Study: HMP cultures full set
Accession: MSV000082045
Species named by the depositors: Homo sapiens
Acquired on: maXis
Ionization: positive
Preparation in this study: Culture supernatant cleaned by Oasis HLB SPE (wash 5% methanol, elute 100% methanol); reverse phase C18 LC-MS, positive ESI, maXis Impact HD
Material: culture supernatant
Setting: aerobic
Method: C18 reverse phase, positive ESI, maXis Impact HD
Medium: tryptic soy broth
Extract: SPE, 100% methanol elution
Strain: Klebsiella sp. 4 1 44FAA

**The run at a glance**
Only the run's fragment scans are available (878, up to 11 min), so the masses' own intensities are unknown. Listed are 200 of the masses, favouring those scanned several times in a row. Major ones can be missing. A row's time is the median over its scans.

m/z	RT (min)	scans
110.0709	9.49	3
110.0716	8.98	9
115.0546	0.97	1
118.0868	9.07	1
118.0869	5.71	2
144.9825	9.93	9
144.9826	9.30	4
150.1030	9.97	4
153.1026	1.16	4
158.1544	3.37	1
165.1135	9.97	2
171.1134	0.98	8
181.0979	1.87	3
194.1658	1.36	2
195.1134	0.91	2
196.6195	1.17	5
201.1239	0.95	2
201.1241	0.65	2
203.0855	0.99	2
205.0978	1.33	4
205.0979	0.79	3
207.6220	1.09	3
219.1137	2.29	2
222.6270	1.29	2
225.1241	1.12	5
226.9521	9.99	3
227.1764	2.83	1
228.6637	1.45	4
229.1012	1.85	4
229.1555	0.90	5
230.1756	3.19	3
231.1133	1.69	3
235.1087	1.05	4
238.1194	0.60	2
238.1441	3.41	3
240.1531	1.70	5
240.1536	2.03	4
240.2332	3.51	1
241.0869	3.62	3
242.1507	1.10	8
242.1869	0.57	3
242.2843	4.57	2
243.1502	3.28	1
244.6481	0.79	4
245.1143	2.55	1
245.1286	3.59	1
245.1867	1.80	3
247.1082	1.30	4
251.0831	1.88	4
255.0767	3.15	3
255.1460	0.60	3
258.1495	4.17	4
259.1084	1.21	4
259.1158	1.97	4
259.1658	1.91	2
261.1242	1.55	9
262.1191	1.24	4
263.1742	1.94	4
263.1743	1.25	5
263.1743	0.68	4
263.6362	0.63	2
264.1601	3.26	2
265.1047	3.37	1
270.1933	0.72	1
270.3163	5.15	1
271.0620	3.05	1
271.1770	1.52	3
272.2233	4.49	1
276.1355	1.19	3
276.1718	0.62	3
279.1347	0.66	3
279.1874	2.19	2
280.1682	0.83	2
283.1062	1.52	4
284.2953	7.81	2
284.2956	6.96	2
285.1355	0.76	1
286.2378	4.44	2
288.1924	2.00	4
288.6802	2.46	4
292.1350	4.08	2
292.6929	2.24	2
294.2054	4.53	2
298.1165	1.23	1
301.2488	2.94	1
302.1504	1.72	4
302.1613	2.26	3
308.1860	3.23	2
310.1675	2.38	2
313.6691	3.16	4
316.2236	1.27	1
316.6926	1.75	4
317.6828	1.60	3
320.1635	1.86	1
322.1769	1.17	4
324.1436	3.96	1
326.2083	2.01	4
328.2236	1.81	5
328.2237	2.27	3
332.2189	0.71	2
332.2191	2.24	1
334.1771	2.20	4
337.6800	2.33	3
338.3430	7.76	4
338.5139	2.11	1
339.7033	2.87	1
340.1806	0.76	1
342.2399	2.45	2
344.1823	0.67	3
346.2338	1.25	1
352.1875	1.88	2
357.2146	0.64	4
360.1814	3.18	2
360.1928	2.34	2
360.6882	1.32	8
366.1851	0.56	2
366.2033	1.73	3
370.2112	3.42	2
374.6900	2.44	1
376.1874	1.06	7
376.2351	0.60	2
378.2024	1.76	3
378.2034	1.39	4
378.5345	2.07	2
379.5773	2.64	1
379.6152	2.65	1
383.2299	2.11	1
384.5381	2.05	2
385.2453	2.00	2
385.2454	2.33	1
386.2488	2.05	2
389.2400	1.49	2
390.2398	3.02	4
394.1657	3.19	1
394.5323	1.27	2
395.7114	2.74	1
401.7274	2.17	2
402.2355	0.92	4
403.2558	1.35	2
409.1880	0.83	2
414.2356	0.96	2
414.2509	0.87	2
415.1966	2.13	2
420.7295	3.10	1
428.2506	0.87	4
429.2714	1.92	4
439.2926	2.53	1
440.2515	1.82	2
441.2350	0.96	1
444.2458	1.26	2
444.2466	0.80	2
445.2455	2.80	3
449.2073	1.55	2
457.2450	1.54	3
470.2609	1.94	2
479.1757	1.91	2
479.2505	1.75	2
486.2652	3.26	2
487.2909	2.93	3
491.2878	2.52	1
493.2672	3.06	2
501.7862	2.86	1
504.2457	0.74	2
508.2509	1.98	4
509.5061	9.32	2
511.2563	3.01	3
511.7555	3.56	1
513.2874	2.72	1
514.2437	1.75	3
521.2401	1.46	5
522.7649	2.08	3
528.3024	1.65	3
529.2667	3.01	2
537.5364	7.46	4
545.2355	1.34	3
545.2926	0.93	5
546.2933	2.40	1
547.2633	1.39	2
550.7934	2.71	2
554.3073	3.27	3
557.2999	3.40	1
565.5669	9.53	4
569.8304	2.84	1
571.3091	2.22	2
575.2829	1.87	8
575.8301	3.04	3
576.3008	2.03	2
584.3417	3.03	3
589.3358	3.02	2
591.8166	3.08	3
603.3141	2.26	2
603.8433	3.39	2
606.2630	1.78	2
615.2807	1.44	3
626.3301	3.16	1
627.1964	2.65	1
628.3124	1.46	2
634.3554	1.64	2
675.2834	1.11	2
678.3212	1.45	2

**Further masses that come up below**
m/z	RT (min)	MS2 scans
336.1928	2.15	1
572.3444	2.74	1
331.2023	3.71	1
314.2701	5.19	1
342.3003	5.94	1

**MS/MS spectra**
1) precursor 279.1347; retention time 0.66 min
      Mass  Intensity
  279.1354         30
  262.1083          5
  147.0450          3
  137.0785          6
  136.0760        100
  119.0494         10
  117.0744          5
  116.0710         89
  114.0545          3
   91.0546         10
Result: C14H18N2O4, seen as [M+H]+. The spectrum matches tyrosyl-proline, NC(Cc1ccc(O)cc1)C(=O)N1CCCC1C(=O)O (MSI level 2). (Organic acids and derivatives / Carboxylic acids and derivatives).
Annotated peaks: 91.0546: C7H7+ benzyl/tropylium; 114.0545: C5H8NO2+ from *N1CCCC1C(=O)O; 116.0710: C5H10NO2+ from *N1CCCC1C(=O)O; 119.0494: C8H7O+; 136.0760: C8H10NO+ tyrosine immonium; 262.1083: C14H16NO4+ (NH3 lost); 279.1354: C14H19N2O4+ (precursor)

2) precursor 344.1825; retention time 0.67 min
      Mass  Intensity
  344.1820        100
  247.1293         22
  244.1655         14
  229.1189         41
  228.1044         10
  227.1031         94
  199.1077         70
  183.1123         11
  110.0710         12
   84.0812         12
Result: Tentatively Pro-Glu-Val, CC(C)C(NC(=O)C(CCC(=O)O)NC(=O)C1CCCN1)C(=O)O or a related isomer (C15H25N3O6, [M+H]+). Confidence 0.63. Likely class: Carboxylic acids and derivatives.
Annotated peaks: 84.0812: C5H10N+; 110.0710: C5H8N3+; 183.1123: C9H15N2O2+; 199.1077: C9H15N2O3+; 227.1031: C10H15N2O4+; 229.1189: C10H17N2O4+; 244.1655: C11H22N3O3+; 247.1293: C10H19N2O5+ (C5H7NO lost); 344.1820: C15H26N3O6+ (precursor)

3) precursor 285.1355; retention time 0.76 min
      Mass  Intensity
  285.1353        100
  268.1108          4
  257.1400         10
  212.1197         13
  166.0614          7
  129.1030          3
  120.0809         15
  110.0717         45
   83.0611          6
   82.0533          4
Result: Tentatively CYCLO(-HIS-PHE), O=C1NC(Cc2cnc[nH]2)C(=O)NC1Cc1ccccc1 or a related isomer (C15H16N4O2, [M+H]+). Confidence 0.70. Likely class: Carboxylic acids and derivatives.
Annotated peaks: 83.0611: C4H7N2+; 110.0717: C5H8N3+; 120.0809: C8H10N+; 166.0614: C7H8N3O2+; 257.1400: C14H17N4O+ (CO lost); 285.1353: C15H17N4O2+ (precursor)

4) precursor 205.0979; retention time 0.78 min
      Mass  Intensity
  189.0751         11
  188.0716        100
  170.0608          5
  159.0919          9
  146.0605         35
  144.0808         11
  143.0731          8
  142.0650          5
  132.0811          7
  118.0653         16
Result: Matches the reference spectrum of Tryptophan. Formula C11H12N2O2, ion [M+H]+, structure NC(Cc1c[nH]c2ccccc12)C(=O)O. Ambiguous: O=C(O)CNCc1c[nH]c2ccccc12 fits too. (Organoheterocyclic compounds > Indoles and derivatives).
Annotated peaks: 118.0653: C8H8N+ (C3H5NO2 lost); 132.0811: C9H10N+ (C2H3NO2 lost); 142.0650: C10H8N+ (CH5NO2 lost); 144.0808: C10H10N+ (CH3NO2 lost); 146.0605: C9H8NO+ (C2H5NO lost); 159.0919: C10H11N2+ (CH2O2 lost); 170.0608: C11H8NO+ (H2O + NH3 lost)

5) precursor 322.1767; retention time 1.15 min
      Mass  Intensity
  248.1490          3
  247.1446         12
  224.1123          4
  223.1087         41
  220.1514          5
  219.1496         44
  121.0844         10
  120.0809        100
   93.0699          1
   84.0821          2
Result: [M+H]+ of C16H23N3O4; probably Val-Phe-Gly, CC(C)C(N)C(=O)NC(Cc1ccccc1)C(=O)NCC(=O)O or a near isomer. Confidence 0.79. Likely class: Polypeptides.
Annotated peaks: 120.0809: C8H10N+; 219.1496: C13H19N2O+; 223.1087: C11H15N2O3+ (C5H9NO lost); 247.1446: C14H19N2O2+ (C2H5NO2 lost)

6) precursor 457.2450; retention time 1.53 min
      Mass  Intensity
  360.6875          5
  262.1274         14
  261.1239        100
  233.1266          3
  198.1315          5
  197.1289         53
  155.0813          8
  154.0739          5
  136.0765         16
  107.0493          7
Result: Tentatively Mabetailiamide, CC(C)C1NC(=O)C2CCCN2C(=O)C(Cc2ccc(O)cc2)NC(=O)C2CCCN2C1=O or a related isomer (C24H32N4O5, [M+H]+). Confidence 0.60. Likely class: Carboxylic acids and derivatives.
Annotated peaks: 107.0493: C7H7O+; 136.0765: C8H10NO+; 155.0813: C7H11N2O2+; 197.1289: C10H17N2O2+; 261.1239: C14H17N2O3+

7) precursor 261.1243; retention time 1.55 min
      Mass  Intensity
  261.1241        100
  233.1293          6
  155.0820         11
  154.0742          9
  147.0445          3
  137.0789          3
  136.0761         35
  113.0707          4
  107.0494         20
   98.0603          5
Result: [M+H]+, C14H16N2O3, O=C1C(Cc2ccc(O)cc2)N=C(O)C2CCCN12, cyclo(tyrosyl-prolyl) [level 2]. Belongs to Organic acids and derivatives / Carboxylic acids and derivatives.
Annotated peaks: 98.0603: C5H8NO+; 107.0494: C7H7O+ hydroxybenzyl; 113.0707: C5H9N2O+; 136.0761: C8H10NO+ tyrosine immonium; 147.0445: C9H7O2+; 154.0742: C7H10N2O2+•; 155.0820: C7H11N2O2+ from *C1N=C(O)C2CCCN2C1=O; 233.1293: C13H17N2O2+ (CO lost); 261.1241: C14H17N2O3+ (precursor)

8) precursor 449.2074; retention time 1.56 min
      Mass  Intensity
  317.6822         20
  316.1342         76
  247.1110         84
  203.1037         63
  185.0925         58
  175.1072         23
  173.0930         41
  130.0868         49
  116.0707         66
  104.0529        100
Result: [M+H]+ of C18H32N4O7S; probably CSCCC(NC(=O)C(NC(=O)C(N)C(C)O)C(C)O)C(=O)N1CCCC1C(=O)O or a near isomer. Confidence 0.76. Likely class: Carboxylic acids and derivatives.
Annotated peaks: 104.0529: C4H10NS+; 116.0707: C5H10NO2+; 130.0868: C6H12NO2+; 173.0930: C10H11N3+•; 175.1072: C7H15N2O3+; 185.0925: C8H13N2O3+; 203.1037: C11H13N3O+•; 247.1110: C10H19N2O3S+

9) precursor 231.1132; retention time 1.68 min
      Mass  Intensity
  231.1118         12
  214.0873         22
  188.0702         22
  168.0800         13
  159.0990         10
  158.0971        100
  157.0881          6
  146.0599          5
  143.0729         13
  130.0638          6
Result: [M+H]+, C13H14N2O2, CC1NC(C(=O)O)Cc2c1[nH]c1ccccc21, Tetrahydroharman-3-carboxylic acid [level 2]. (Alkaloids and derivatives / Harmala alkaloids).
Annotated peaks: 130.0638: C9H8N+ indolylmethyl (quinolinium); 143.0729: C10H9N+•; 146.0599: C9H8NO+ (C4H7NO lost); 158.0971: C11H12N+ (C2H3NO2 lost); 168.0800: C12H10N+ (CH5NO2 lost); 188.0702: C11H10NO2+ (C2H5N lost); 214.0873: C13H12NO2+ (NH3 lost); 231.1118: C13H15N2O2+ (precursor)

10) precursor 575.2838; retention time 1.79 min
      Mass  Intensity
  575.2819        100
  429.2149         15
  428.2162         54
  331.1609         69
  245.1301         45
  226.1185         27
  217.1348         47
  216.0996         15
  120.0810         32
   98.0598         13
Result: [M+H]+ of C27H38N6O8; probably NC(=O)CCC(NC(=O)C1CCCN1C(=O)C1CCCN1C(=O)C(N)Cc1ccccc1)C(=O)NC(CO)C(=O)O or a near isomer. Confidence 0.75. Likely class: Polypeptides.
Annotated peaks: 98.0598: C5H8NO+; 120.0810: C8H10N+; 226.1185: C10H16N3O3+; 245.1301: C19H17+; 331.1609: C13H23N4O6+; 428.2162: C23H30N3O5+; 575.2819: C27H39N6O8+ (precursor)

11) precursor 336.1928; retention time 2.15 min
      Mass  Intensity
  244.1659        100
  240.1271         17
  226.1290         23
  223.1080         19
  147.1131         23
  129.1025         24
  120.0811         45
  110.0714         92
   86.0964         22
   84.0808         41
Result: Tentatively Leu-Phe-Gly, CC(C)CC(N)C(=O)NC(Cc1ccccc1)C(=O)NCC(=O)O or a related isomer (C17H25N3O4, [M+H]+). Confidence 0.51. Likely class: Polypeptides. This scan alone may not settle the call.
Structure candidates for C17H25N3O4 [M+H]+, most likely first: Leu-Phe-Gly, CC(C)CC(N)C(=O)NC(Cc1ccccc1)C(=O)NCC(=O)O (0.31); Ile-Phe-Gly, CCC(C)C(N)C(=O)NC(Cc1ccccc1)C(=O)NCC(=O)O (0.05); something else (0.64)
Annotated peaks: 84.0808: C5H10N+; 86.0964: C5H12N+; 110.0714: C5H8N3+; 120.0811: C8H10N+; 129.1025: C6H13N2O+; 147.1131: C6H15N2O2+; 223.1080: C11H15N2O3+; 226.1290: C11H18N2O3+•; 244.1659: C11H22N3O3+ (C6H4O lost)

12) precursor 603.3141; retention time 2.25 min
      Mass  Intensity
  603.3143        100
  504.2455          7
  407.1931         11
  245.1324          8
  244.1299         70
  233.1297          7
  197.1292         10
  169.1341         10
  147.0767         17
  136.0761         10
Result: [M+H]+ of C29H42N6O8; probably CC(C)C(N)C(=O)N1CCCC1C(=O)NC(Cc1ccc(O)cc1)C(=O)N1CCCC1C(=O)NC(CCC(N)=O)C(=O)O or a near isomer. Confidence 0.78. Likely class: Polypeptides.
Annotated peaks: 136.0761: C8H10NO+; 147.0767: C5H11N2O3+; 169.1341: C9H17N2O+; 197.1292: C10H17N2O2+; 504.2455: C24H34N5O7+ (C5H9NO lost); 603.3143: C29H43N6O8+ (precursor)

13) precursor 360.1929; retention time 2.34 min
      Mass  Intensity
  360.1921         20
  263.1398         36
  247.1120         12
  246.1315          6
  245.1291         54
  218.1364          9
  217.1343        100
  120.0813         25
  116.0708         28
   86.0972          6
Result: [M+H]+ of C19H25N3O4; probably Pro-Phe-Pro, O=C(NC(Cc1ccccc1)C(=O)N1CCCC1C(=O)O)C1CCCN1 or a near isomer. Confidence 0.73. Likely class: Polypeptides.
Annotated peaks: 86.0972: C5H12N+; 116.0708: C5H10NO2+; 120.0813: C8H10N+; 217.1343: C13H17N2O+; 245.1291: C14H17N2O2+; 247.1120: C18H15O+; 263.1398: C14H19N2O3+ (C5H7NO lost); 360.1921: C19H26N3O4+ (precursor)

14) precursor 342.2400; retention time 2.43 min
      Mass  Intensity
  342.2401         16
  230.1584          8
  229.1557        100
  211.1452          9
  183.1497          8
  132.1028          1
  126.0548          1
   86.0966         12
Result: Putatively diprotin A (C17H31N3O4, [M+H]+): CCC(C)C(N)C(=O)N1CCCC1C(=O)NC(C(=O)O)C(C)CC Regioisomers cannot be ruled out by MS2. (Carboxylic acids and derivatives).
Annotated peaks: 86.0966: C5H12N+; 126.0548: C6H8NO2+; 132.1028: C6H14NO2+; 183.1497: C10H19N2O+; 229.1557: C11H21N2O3+; 342.2401: C17H32N3O4+ (precursor)

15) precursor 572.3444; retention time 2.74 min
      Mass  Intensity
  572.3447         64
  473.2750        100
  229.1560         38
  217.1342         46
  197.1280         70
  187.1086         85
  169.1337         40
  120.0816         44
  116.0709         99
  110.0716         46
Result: Tentatively CC(C)CC(NC(=O)C(Cc1ccccc1)NC(=O)C1CCCN1C(=O)C1CCCN1C(=O)C(N)C(C)C)C(=O)O or a related isomer (C30H45N5O6, [M+H]+). Confidence 0.51.
Structure candidates for C30H45N5O6 [M+H]+, most likely first: CC(C)CC(NC(=O)C(Cc1ccccc1)NC(=O)C1CCCN1C(=O)C1CCCN1C(=O)C(N)C(C)C)C(=O)O (0.18); CCC(C)C(NC(=O)C(Cc1ccccc1)NC(=O)C1CCCN1C(=O)C1CCCN1C(=O)C(N)C(C)C)C(=O)O (in silico) (0.03); something else (0.79)
Annotated peaks: 110.0716: C5H8N3+; 116.0709: C5H10NO2+; 120.0816: C8H10N+; 169.1337: C9H17N2O+; 187.1086: C11H13N3+•; 197.1280: C10H17N2O2+; 217.1342: C13H17N2O+; 229.1560: C14H19N3+•; 473.2750: C25H37N4O5+ (C5H9NO lost); 572.3447: C30H46N5O6+ (precursor)

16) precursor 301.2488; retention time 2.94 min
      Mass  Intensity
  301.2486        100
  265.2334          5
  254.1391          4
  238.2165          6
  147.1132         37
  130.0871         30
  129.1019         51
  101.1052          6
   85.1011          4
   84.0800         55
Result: [M+H]+ of C16H32N2O3; best candidate, uncertain: Lys-C10:0, CCCCCCCCCC(=O)NC(CCCCN)C(=O)O. Confidence 0.54. Likely class: Carboxylic acids and derivatives.
Structure candidates for C16H32N2O3 [M+H]+, most likely first: Lys-C10:0, CCCCCCCCCC(=O)NC(CCCCN)C(=O)O (0.54); something else (0.46)
Annotated peaks: 84.0800: C5H10N+; 85.1011: C6H13+; 129.1019: C6H13N2O+; 130.0871: C6H12NO2+; 147.1132: C6H15N2O2+; 238.2165: C15H28NO+ (CH5NO2 lost); 301.2486: C16H33N2O3+ (precursor)

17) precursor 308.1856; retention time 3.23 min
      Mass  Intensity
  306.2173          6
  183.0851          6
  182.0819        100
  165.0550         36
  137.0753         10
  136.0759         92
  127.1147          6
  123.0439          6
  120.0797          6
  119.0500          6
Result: Formula C17H25NO4, ion [M+H]+. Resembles Tyr-C8:0 (CCCCCCCC(=O)NC(Cc1ccc(O)cc1)C(=O)O) but not peak for peak; possibly an isomer. (Organic acids and derivatives / Carboxylic acids and derivatives).
Annotated peaks: 119.0500: C8H7O+; 123.0439: C7H7O2+; 136.0759: C8H10NO+; 165.0550: C9H9O3+; 182.0819: C9H12NO3+

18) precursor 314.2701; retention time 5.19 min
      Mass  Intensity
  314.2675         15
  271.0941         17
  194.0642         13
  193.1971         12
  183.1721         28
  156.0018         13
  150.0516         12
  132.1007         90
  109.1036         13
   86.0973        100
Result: Tentatively 2-(dodecanoylamino)-4-methylpentanoic acid, CCCCCCCCCCCC(=O)NC(CC(C)C)C(=O)O or a related isomer (C18H35NO3, [M+H]+). Confidence 0.58. Likely class: Carboxylic acids and derivatives.
Structure candidates for C18H35NO3 [M+H]+, most likely first: 2-(dodecanoylamino)-4-methylpentanoic acid, CCCCCCCCCCCC(=O)NC(CC(C)C)C(=O)O (0.32); 2-(dodecanoylamino)hexanoic acid, CCCCCCCCCCCC(=O)NC(CCCC)C(=O)O (0.06); 2-(dodecanoylamino)-3-methylpentanoic acid, CCCCCCCCCCCC(=O)NC(C(=O)O)C(C)CC (0.05); something else (0.57)
Annotated peaks: 86.0973: C5H12N+; 132.1007: C6H14NO2+; 314.2675: C18H36NO3+ (precursor)

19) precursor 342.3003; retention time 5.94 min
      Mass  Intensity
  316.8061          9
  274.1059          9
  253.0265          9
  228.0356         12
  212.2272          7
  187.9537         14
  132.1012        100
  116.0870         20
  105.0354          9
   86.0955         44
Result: Tentatively Leu-C14:0, CCCCCCCCCCCCCC(=O)NC(CC(C)C)C(=O)O or a related isomer (C20H39NO3, [M+H]+). Confidence 0.60. Likely class: Carboxylic acids and derivatives.
Annotated peaks: 86.0955: C5H12N+; 132.1012: C6H14NO2+

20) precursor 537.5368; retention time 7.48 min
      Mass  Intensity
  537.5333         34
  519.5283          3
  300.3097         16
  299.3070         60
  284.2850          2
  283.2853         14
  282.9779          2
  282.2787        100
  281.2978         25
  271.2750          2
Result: Tentatively N-[2-(hexadecanoylamino)ethyl]hexadecanamide, CCCCCCCCCCCCCCCC(=O)NCCNC(=O)CCCCCCCCCCCCCCC or a related isomer (C34H68N2O2, [M+H]+). Confidence 0.68. Likely class: Fatty Acyls.
Annotated peaks: 282.2787: C18H36NO+; 299.3070: C18H39N2O+; 537.5333: C34H69N2O2+ (precursor)

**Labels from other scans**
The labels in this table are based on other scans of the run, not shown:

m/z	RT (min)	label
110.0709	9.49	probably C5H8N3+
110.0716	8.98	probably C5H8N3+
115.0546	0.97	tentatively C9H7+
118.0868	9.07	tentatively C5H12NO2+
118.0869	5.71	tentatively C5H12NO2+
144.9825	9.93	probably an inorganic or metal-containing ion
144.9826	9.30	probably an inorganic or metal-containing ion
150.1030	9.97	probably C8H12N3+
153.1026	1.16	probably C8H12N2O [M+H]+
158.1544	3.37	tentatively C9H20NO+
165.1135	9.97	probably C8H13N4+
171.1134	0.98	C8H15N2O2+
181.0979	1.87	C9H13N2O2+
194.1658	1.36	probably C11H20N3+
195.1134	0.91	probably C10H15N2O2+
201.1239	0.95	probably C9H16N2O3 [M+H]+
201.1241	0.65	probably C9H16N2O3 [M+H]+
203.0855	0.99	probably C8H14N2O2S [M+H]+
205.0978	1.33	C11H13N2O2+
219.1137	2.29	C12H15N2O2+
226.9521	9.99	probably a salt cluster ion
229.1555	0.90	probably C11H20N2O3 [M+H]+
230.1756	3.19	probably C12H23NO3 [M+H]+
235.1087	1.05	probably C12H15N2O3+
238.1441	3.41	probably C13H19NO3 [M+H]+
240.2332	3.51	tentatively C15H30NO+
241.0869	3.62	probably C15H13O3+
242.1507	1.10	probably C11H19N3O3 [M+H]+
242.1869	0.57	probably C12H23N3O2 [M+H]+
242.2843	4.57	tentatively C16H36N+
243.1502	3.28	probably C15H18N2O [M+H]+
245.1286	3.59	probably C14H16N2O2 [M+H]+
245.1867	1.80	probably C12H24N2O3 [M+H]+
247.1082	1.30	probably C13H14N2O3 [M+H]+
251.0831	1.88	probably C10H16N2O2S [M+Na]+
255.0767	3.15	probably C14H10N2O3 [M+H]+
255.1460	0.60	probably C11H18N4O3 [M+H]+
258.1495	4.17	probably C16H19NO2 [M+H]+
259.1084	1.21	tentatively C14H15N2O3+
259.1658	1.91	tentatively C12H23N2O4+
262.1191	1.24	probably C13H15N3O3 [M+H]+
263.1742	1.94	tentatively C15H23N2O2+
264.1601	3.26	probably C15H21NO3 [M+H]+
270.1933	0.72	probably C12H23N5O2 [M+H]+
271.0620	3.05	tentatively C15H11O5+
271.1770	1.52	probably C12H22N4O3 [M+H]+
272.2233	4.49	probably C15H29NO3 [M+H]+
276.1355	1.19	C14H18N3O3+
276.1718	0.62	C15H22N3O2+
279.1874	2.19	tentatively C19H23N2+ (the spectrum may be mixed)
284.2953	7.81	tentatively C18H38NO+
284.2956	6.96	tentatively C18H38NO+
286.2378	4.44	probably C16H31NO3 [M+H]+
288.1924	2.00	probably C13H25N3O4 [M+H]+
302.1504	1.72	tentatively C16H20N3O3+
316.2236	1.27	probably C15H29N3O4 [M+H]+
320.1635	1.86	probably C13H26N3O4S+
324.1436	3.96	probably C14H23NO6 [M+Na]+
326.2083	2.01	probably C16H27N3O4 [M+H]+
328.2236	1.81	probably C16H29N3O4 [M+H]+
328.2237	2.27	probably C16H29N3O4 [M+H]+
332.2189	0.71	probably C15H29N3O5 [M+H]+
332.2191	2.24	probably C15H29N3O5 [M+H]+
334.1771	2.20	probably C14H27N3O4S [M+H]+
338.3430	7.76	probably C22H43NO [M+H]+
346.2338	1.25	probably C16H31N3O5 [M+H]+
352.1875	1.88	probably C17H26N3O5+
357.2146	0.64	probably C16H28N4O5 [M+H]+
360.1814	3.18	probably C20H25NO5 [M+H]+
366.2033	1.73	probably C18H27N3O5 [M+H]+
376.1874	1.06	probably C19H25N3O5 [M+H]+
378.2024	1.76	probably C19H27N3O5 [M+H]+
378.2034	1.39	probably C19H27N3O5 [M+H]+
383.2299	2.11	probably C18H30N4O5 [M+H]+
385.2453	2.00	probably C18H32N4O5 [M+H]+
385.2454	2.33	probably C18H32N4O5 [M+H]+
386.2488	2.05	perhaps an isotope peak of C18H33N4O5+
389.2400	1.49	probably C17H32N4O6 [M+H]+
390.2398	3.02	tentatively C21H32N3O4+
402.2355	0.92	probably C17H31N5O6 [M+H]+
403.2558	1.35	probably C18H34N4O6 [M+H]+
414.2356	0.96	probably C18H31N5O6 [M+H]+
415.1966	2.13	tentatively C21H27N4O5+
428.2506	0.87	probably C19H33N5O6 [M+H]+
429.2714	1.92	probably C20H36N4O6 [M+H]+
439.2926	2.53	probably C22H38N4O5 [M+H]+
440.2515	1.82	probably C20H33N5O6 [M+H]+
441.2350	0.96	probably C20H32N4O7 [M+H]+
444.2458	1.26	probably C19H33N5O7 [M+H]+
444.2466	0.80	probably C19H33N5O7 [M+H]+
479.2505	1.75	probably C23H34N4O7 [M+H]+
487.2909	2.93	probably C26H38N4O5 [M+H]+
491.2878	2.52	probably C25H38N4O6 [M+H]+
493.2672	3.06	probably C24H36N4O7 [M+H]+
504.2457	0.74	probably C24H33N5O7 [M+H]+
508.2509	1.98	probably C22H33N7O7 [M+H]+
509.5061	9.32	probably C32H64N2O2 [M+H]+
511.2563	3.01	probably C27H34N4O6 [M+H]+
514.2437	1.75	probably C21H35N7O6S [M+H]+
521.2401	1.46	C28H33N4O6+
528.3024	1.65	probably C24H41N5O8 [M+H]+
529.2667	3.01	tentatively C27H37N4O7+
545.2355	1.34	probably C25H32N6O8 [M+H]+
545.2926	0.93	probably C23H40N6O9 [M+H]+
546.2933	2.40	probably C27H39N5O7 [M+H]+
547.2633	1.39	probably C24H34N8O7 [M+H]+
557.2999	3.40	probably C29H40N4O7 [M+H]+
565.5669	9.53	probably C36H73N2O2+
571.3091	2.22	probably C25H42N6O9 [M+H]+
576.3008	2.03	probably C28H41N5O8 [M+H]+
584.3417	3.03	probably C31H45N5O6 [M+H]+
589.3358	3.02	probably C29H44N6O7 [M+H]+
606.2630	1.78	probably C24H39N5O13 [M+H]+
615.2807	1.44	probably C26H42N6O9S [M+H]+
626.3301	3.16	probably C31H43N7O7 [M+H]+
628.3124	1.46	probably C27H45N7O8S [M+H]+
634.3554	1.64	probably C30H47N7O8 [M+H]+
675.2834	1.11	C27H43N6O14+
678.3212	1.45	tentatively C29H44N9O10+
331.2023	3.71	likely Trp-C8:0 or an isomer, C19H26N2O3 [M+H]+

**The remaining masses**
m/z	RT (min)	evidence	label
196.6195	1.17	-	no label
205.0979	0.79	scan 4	putatively Tryptophan or an isomer, C11H12N2O2 [M+H]+
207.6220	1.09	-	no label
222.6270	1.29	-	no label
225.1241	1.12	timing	probably [M+H-NH3]+ of the molecule that gives 242.1507 (C11H19N3O3)
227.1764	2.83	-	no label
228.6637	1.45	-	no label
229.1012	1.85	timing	probably [M+H]+ of the molecule that gives 251.0831 (C10H16N2O2S)
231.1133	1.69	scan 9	putatively Tetrahydroharman-3-carboxylic acid, C13H14N2O2 [M+H]+
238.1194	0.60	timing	probably [M+H-NH3]+ of the molecule that gives 255.1460 (C11H18N4O3)
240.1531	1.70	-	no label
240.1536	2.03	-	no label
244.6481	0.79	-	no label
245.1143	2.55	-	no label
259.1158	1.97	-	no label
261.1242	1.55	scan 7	putatively cyclo(tyrosyl-prolyl), C14H16N2O3 [M+H]+
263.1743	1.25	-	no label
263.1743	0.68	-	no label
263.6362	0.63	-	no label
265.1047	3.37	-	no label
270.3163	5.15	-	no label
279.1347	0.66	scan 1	putatively tyrosyl-proline, C14H18N2O4 [M+H]+
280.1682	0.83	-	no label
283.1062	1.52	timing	probably [M+Na]+ of the molecule that gives 261.1242 (putatively cyclo(tyrosyl-prolyl))
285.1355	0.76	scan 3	tentatively CYCLO(-HIS-PHE) or an isomer, C15H16N4O2 [M+H]+
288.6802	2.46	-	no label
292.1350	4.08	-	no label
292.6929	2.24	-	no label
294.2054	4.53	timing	probably [M+Na]+ of the molecule that gives 272.2233 (C15H29NO3)
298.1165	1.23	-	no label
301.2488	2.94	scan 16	tentatively Lys-C10:0, C16H32N2O3 [M+H]+
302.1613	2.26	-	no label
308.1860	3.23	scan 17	tentatively Tyr-C8:0 or an isomer, C17H25NO4 [M+H]+
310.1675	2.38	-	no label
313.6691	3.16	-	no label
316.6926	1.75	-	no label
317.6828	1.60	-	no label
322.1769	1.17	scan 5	likely Val-Phe-Gly or an isomer, C16H23N3O4 [M+H]+
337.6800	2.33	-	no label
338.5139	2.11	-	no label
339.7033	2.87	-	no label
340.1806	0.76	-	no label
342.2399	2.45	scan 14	putatively diprotin A or an isomer, C17H31N3O4 [M+H]+
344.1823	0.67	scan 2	tentatively Pro-Glu-Val or an isomer, C15H25N3O6 [M+H]+
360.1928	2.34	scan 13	likely Pro-Phe-Pro or an isomer, C19H25N3O4 [M+H]+
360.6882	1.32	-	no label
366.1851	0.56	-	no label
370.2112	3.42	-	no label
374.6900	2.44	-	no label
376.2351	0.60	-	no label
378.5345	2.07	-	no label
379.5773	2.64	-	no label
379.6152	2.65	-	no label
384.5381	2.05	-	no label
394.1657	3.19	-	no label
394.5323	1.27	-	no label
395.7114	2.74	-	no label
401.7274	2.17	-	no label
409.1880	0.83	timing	probably [2M+H]+ of the molecule that gives 205.0979 (putatively Tryptophan or an isomer)
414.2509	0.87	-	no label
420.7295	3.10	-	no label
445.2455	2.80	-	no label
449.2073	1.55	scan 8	likely CSCCC(NC(=O)C(NC(=O)C(N)C(C)O)C(C)O)C(=O)N1CCCC1C(=O)O or an isomer, C18H32N4O7S [M+H]+
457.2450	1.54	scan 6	tentatively Mabetailiamide or an isomer, C24H32N4O5 [M+H]+
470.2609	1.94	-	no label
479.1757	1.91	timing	probably [2M+Na]+ of the molecule that gives 251.0831 (C10H16N2O2S)
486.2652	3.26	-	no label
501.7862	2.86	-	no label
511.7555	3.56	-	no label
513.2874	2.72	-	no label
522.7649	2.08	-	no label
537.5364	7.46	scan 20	tentatively N-[2-(hexadecanoylamino)ethyl]hexadecanamide or an isomer, C34H68N2O2 [M+H]+, usually a lab contaminant
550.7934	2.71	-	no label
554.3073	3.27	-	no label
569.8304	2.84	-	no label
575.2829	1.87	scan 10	likely NC(=O)CCC(NC(=O)C1CCCN1C(=O)C1CCCN1C(=O)C(N)Cc1ccccc1)C(=O)NC(CO)C(=O)O or an isomer, C27H38N6O8 [M+H]+
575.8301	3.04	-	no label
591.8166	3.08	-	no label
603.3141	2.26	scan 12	likely CC(C)C(N)C(=O)N1CCCC1C(=O)NC(Cc1ccc(O)cc1)C(=O)N1CCCC1C(=O)NC(CCC(N)=O)C(=O)O or an isomer, C29H42N6O8 [M+H]+
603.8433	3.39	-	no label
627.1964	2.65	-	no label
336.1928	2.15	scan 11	tentatively Leu-Phe-Gly or an isomer, C17H25N3O4 [M+H]+
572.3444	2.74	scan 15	tentatively CC(C)CC(NC(=O)C(Cc1ccccc1)NC(=O)C1CCCN1C(=O)C1CCCN1C(=O)C(N)C(C)C)C(=O)O or an isomer, C30H45N5O6 [M+H]+
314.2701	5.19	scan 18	tentatively 2-(dodecanoylamino)-4-methylpentanoic acid or an isomer, C18H35NO3 [M+H]+
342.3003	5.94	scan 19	tentatively Leu-C14:0 or an isomer, C20H39NO3 [M+H]+

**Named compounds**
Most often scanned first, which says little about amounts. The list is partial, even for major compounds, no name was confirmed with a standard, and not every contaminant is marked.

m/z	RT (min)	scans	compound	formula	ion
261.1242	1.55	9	putatively cyclo(tyrosyl-prolyl)	C14H16N2O3	[M+H]+
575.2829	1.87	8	likely NC(=O)CCC(NC(=O)C1CCCN1C(=O)C1CCCN1C(=O)C(N)Cc1ccccc1)C(=O)NC(CO)C(=O)O or an isomer	C27H38N6O8	[M+H]+
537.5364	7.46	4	tentatively N-[2-(hexadecanoylamino)ethyl]hexadecanamide or an isomer, usually a lab contaminant	C34H68N2O2	[M+H]+
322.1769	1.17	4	likely Val-Phe-Gly or an isomer	C16H23N3O4	[M+H]+
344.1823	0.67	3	tentatively Pro-Glu-Val or an isomer	C15H25N3O6	[M+H]+
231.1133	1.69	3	putatively Tetrahydroharman-3-carboxylic acid	C13H14N2O2	[M+H]+
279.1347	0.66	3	putatively tyrosyl-proline	C14H18N2O4	[M+H]+
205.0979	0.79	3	putatively Tryptophan or an isomer	C11H12N2O2	[M+H]+
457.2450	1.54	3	tentatively Mabetailiamide or an isomer	C24H32N4O5	[M+H]+
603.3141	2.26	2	likely CC(C)C(N)C(=O)N1CCCC1C(=O)NC(Cc1ccc(O)cc1)C(=O)N1CCCC1C(=O)NC(CCC(N)=O)C(=O)O or an isomer	C29H42N6O8	[M+H]+
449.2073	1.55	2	likely CSCCC(NC(=O)C(NC(=O)C(N)C(C)O)C(C)O)C(=O)N1CCCC1C(=O)O or an isomer	C18H32N4O7S	[M+H]+
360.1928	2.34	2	likely Pro-Phe-Pro or an isomer	C19H25N3O4	[M+H]+
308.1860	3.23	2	tentatively Tyr-C8:0 or an isomer	C17H25NO4	[M+H]+
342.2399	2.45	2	putatively diprotin A or an isomer	C17H31N3O4	[M+H]+
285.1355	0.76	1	tentatively CYCLO(-HIS-PHE) or an isomer	C15H16N4O2	[M+H]+
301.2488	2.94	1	tentatively Lys-C10:0	C16H32N2O3	[M+H]+
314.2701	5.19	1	tentatively 2-(dodecanoylamino)-4-methylpentanoic acid or an isomer	C18H35NO3	[M+H]+
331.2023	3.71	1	likely Trp-C8:0 or an isomer	C19H26N2O3	[M+H]+
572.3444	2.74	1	tentatively CC(C)CC(NC(=O)C(Cc1ccccc1)NC(=O)C1CCCN1C(=O)C1CCCN1C(=O)C(N)C(C)C)C(=O)O or an isomer	C30H45N5O6	[M+H]+
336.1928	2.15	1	tentatively Leu-Phe-Gly or an isomer	C17H25N3O4	[M+H]+
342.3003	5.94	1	tentatively Leu-C14:0 or an isomer	C20H39NO3	[M+H]+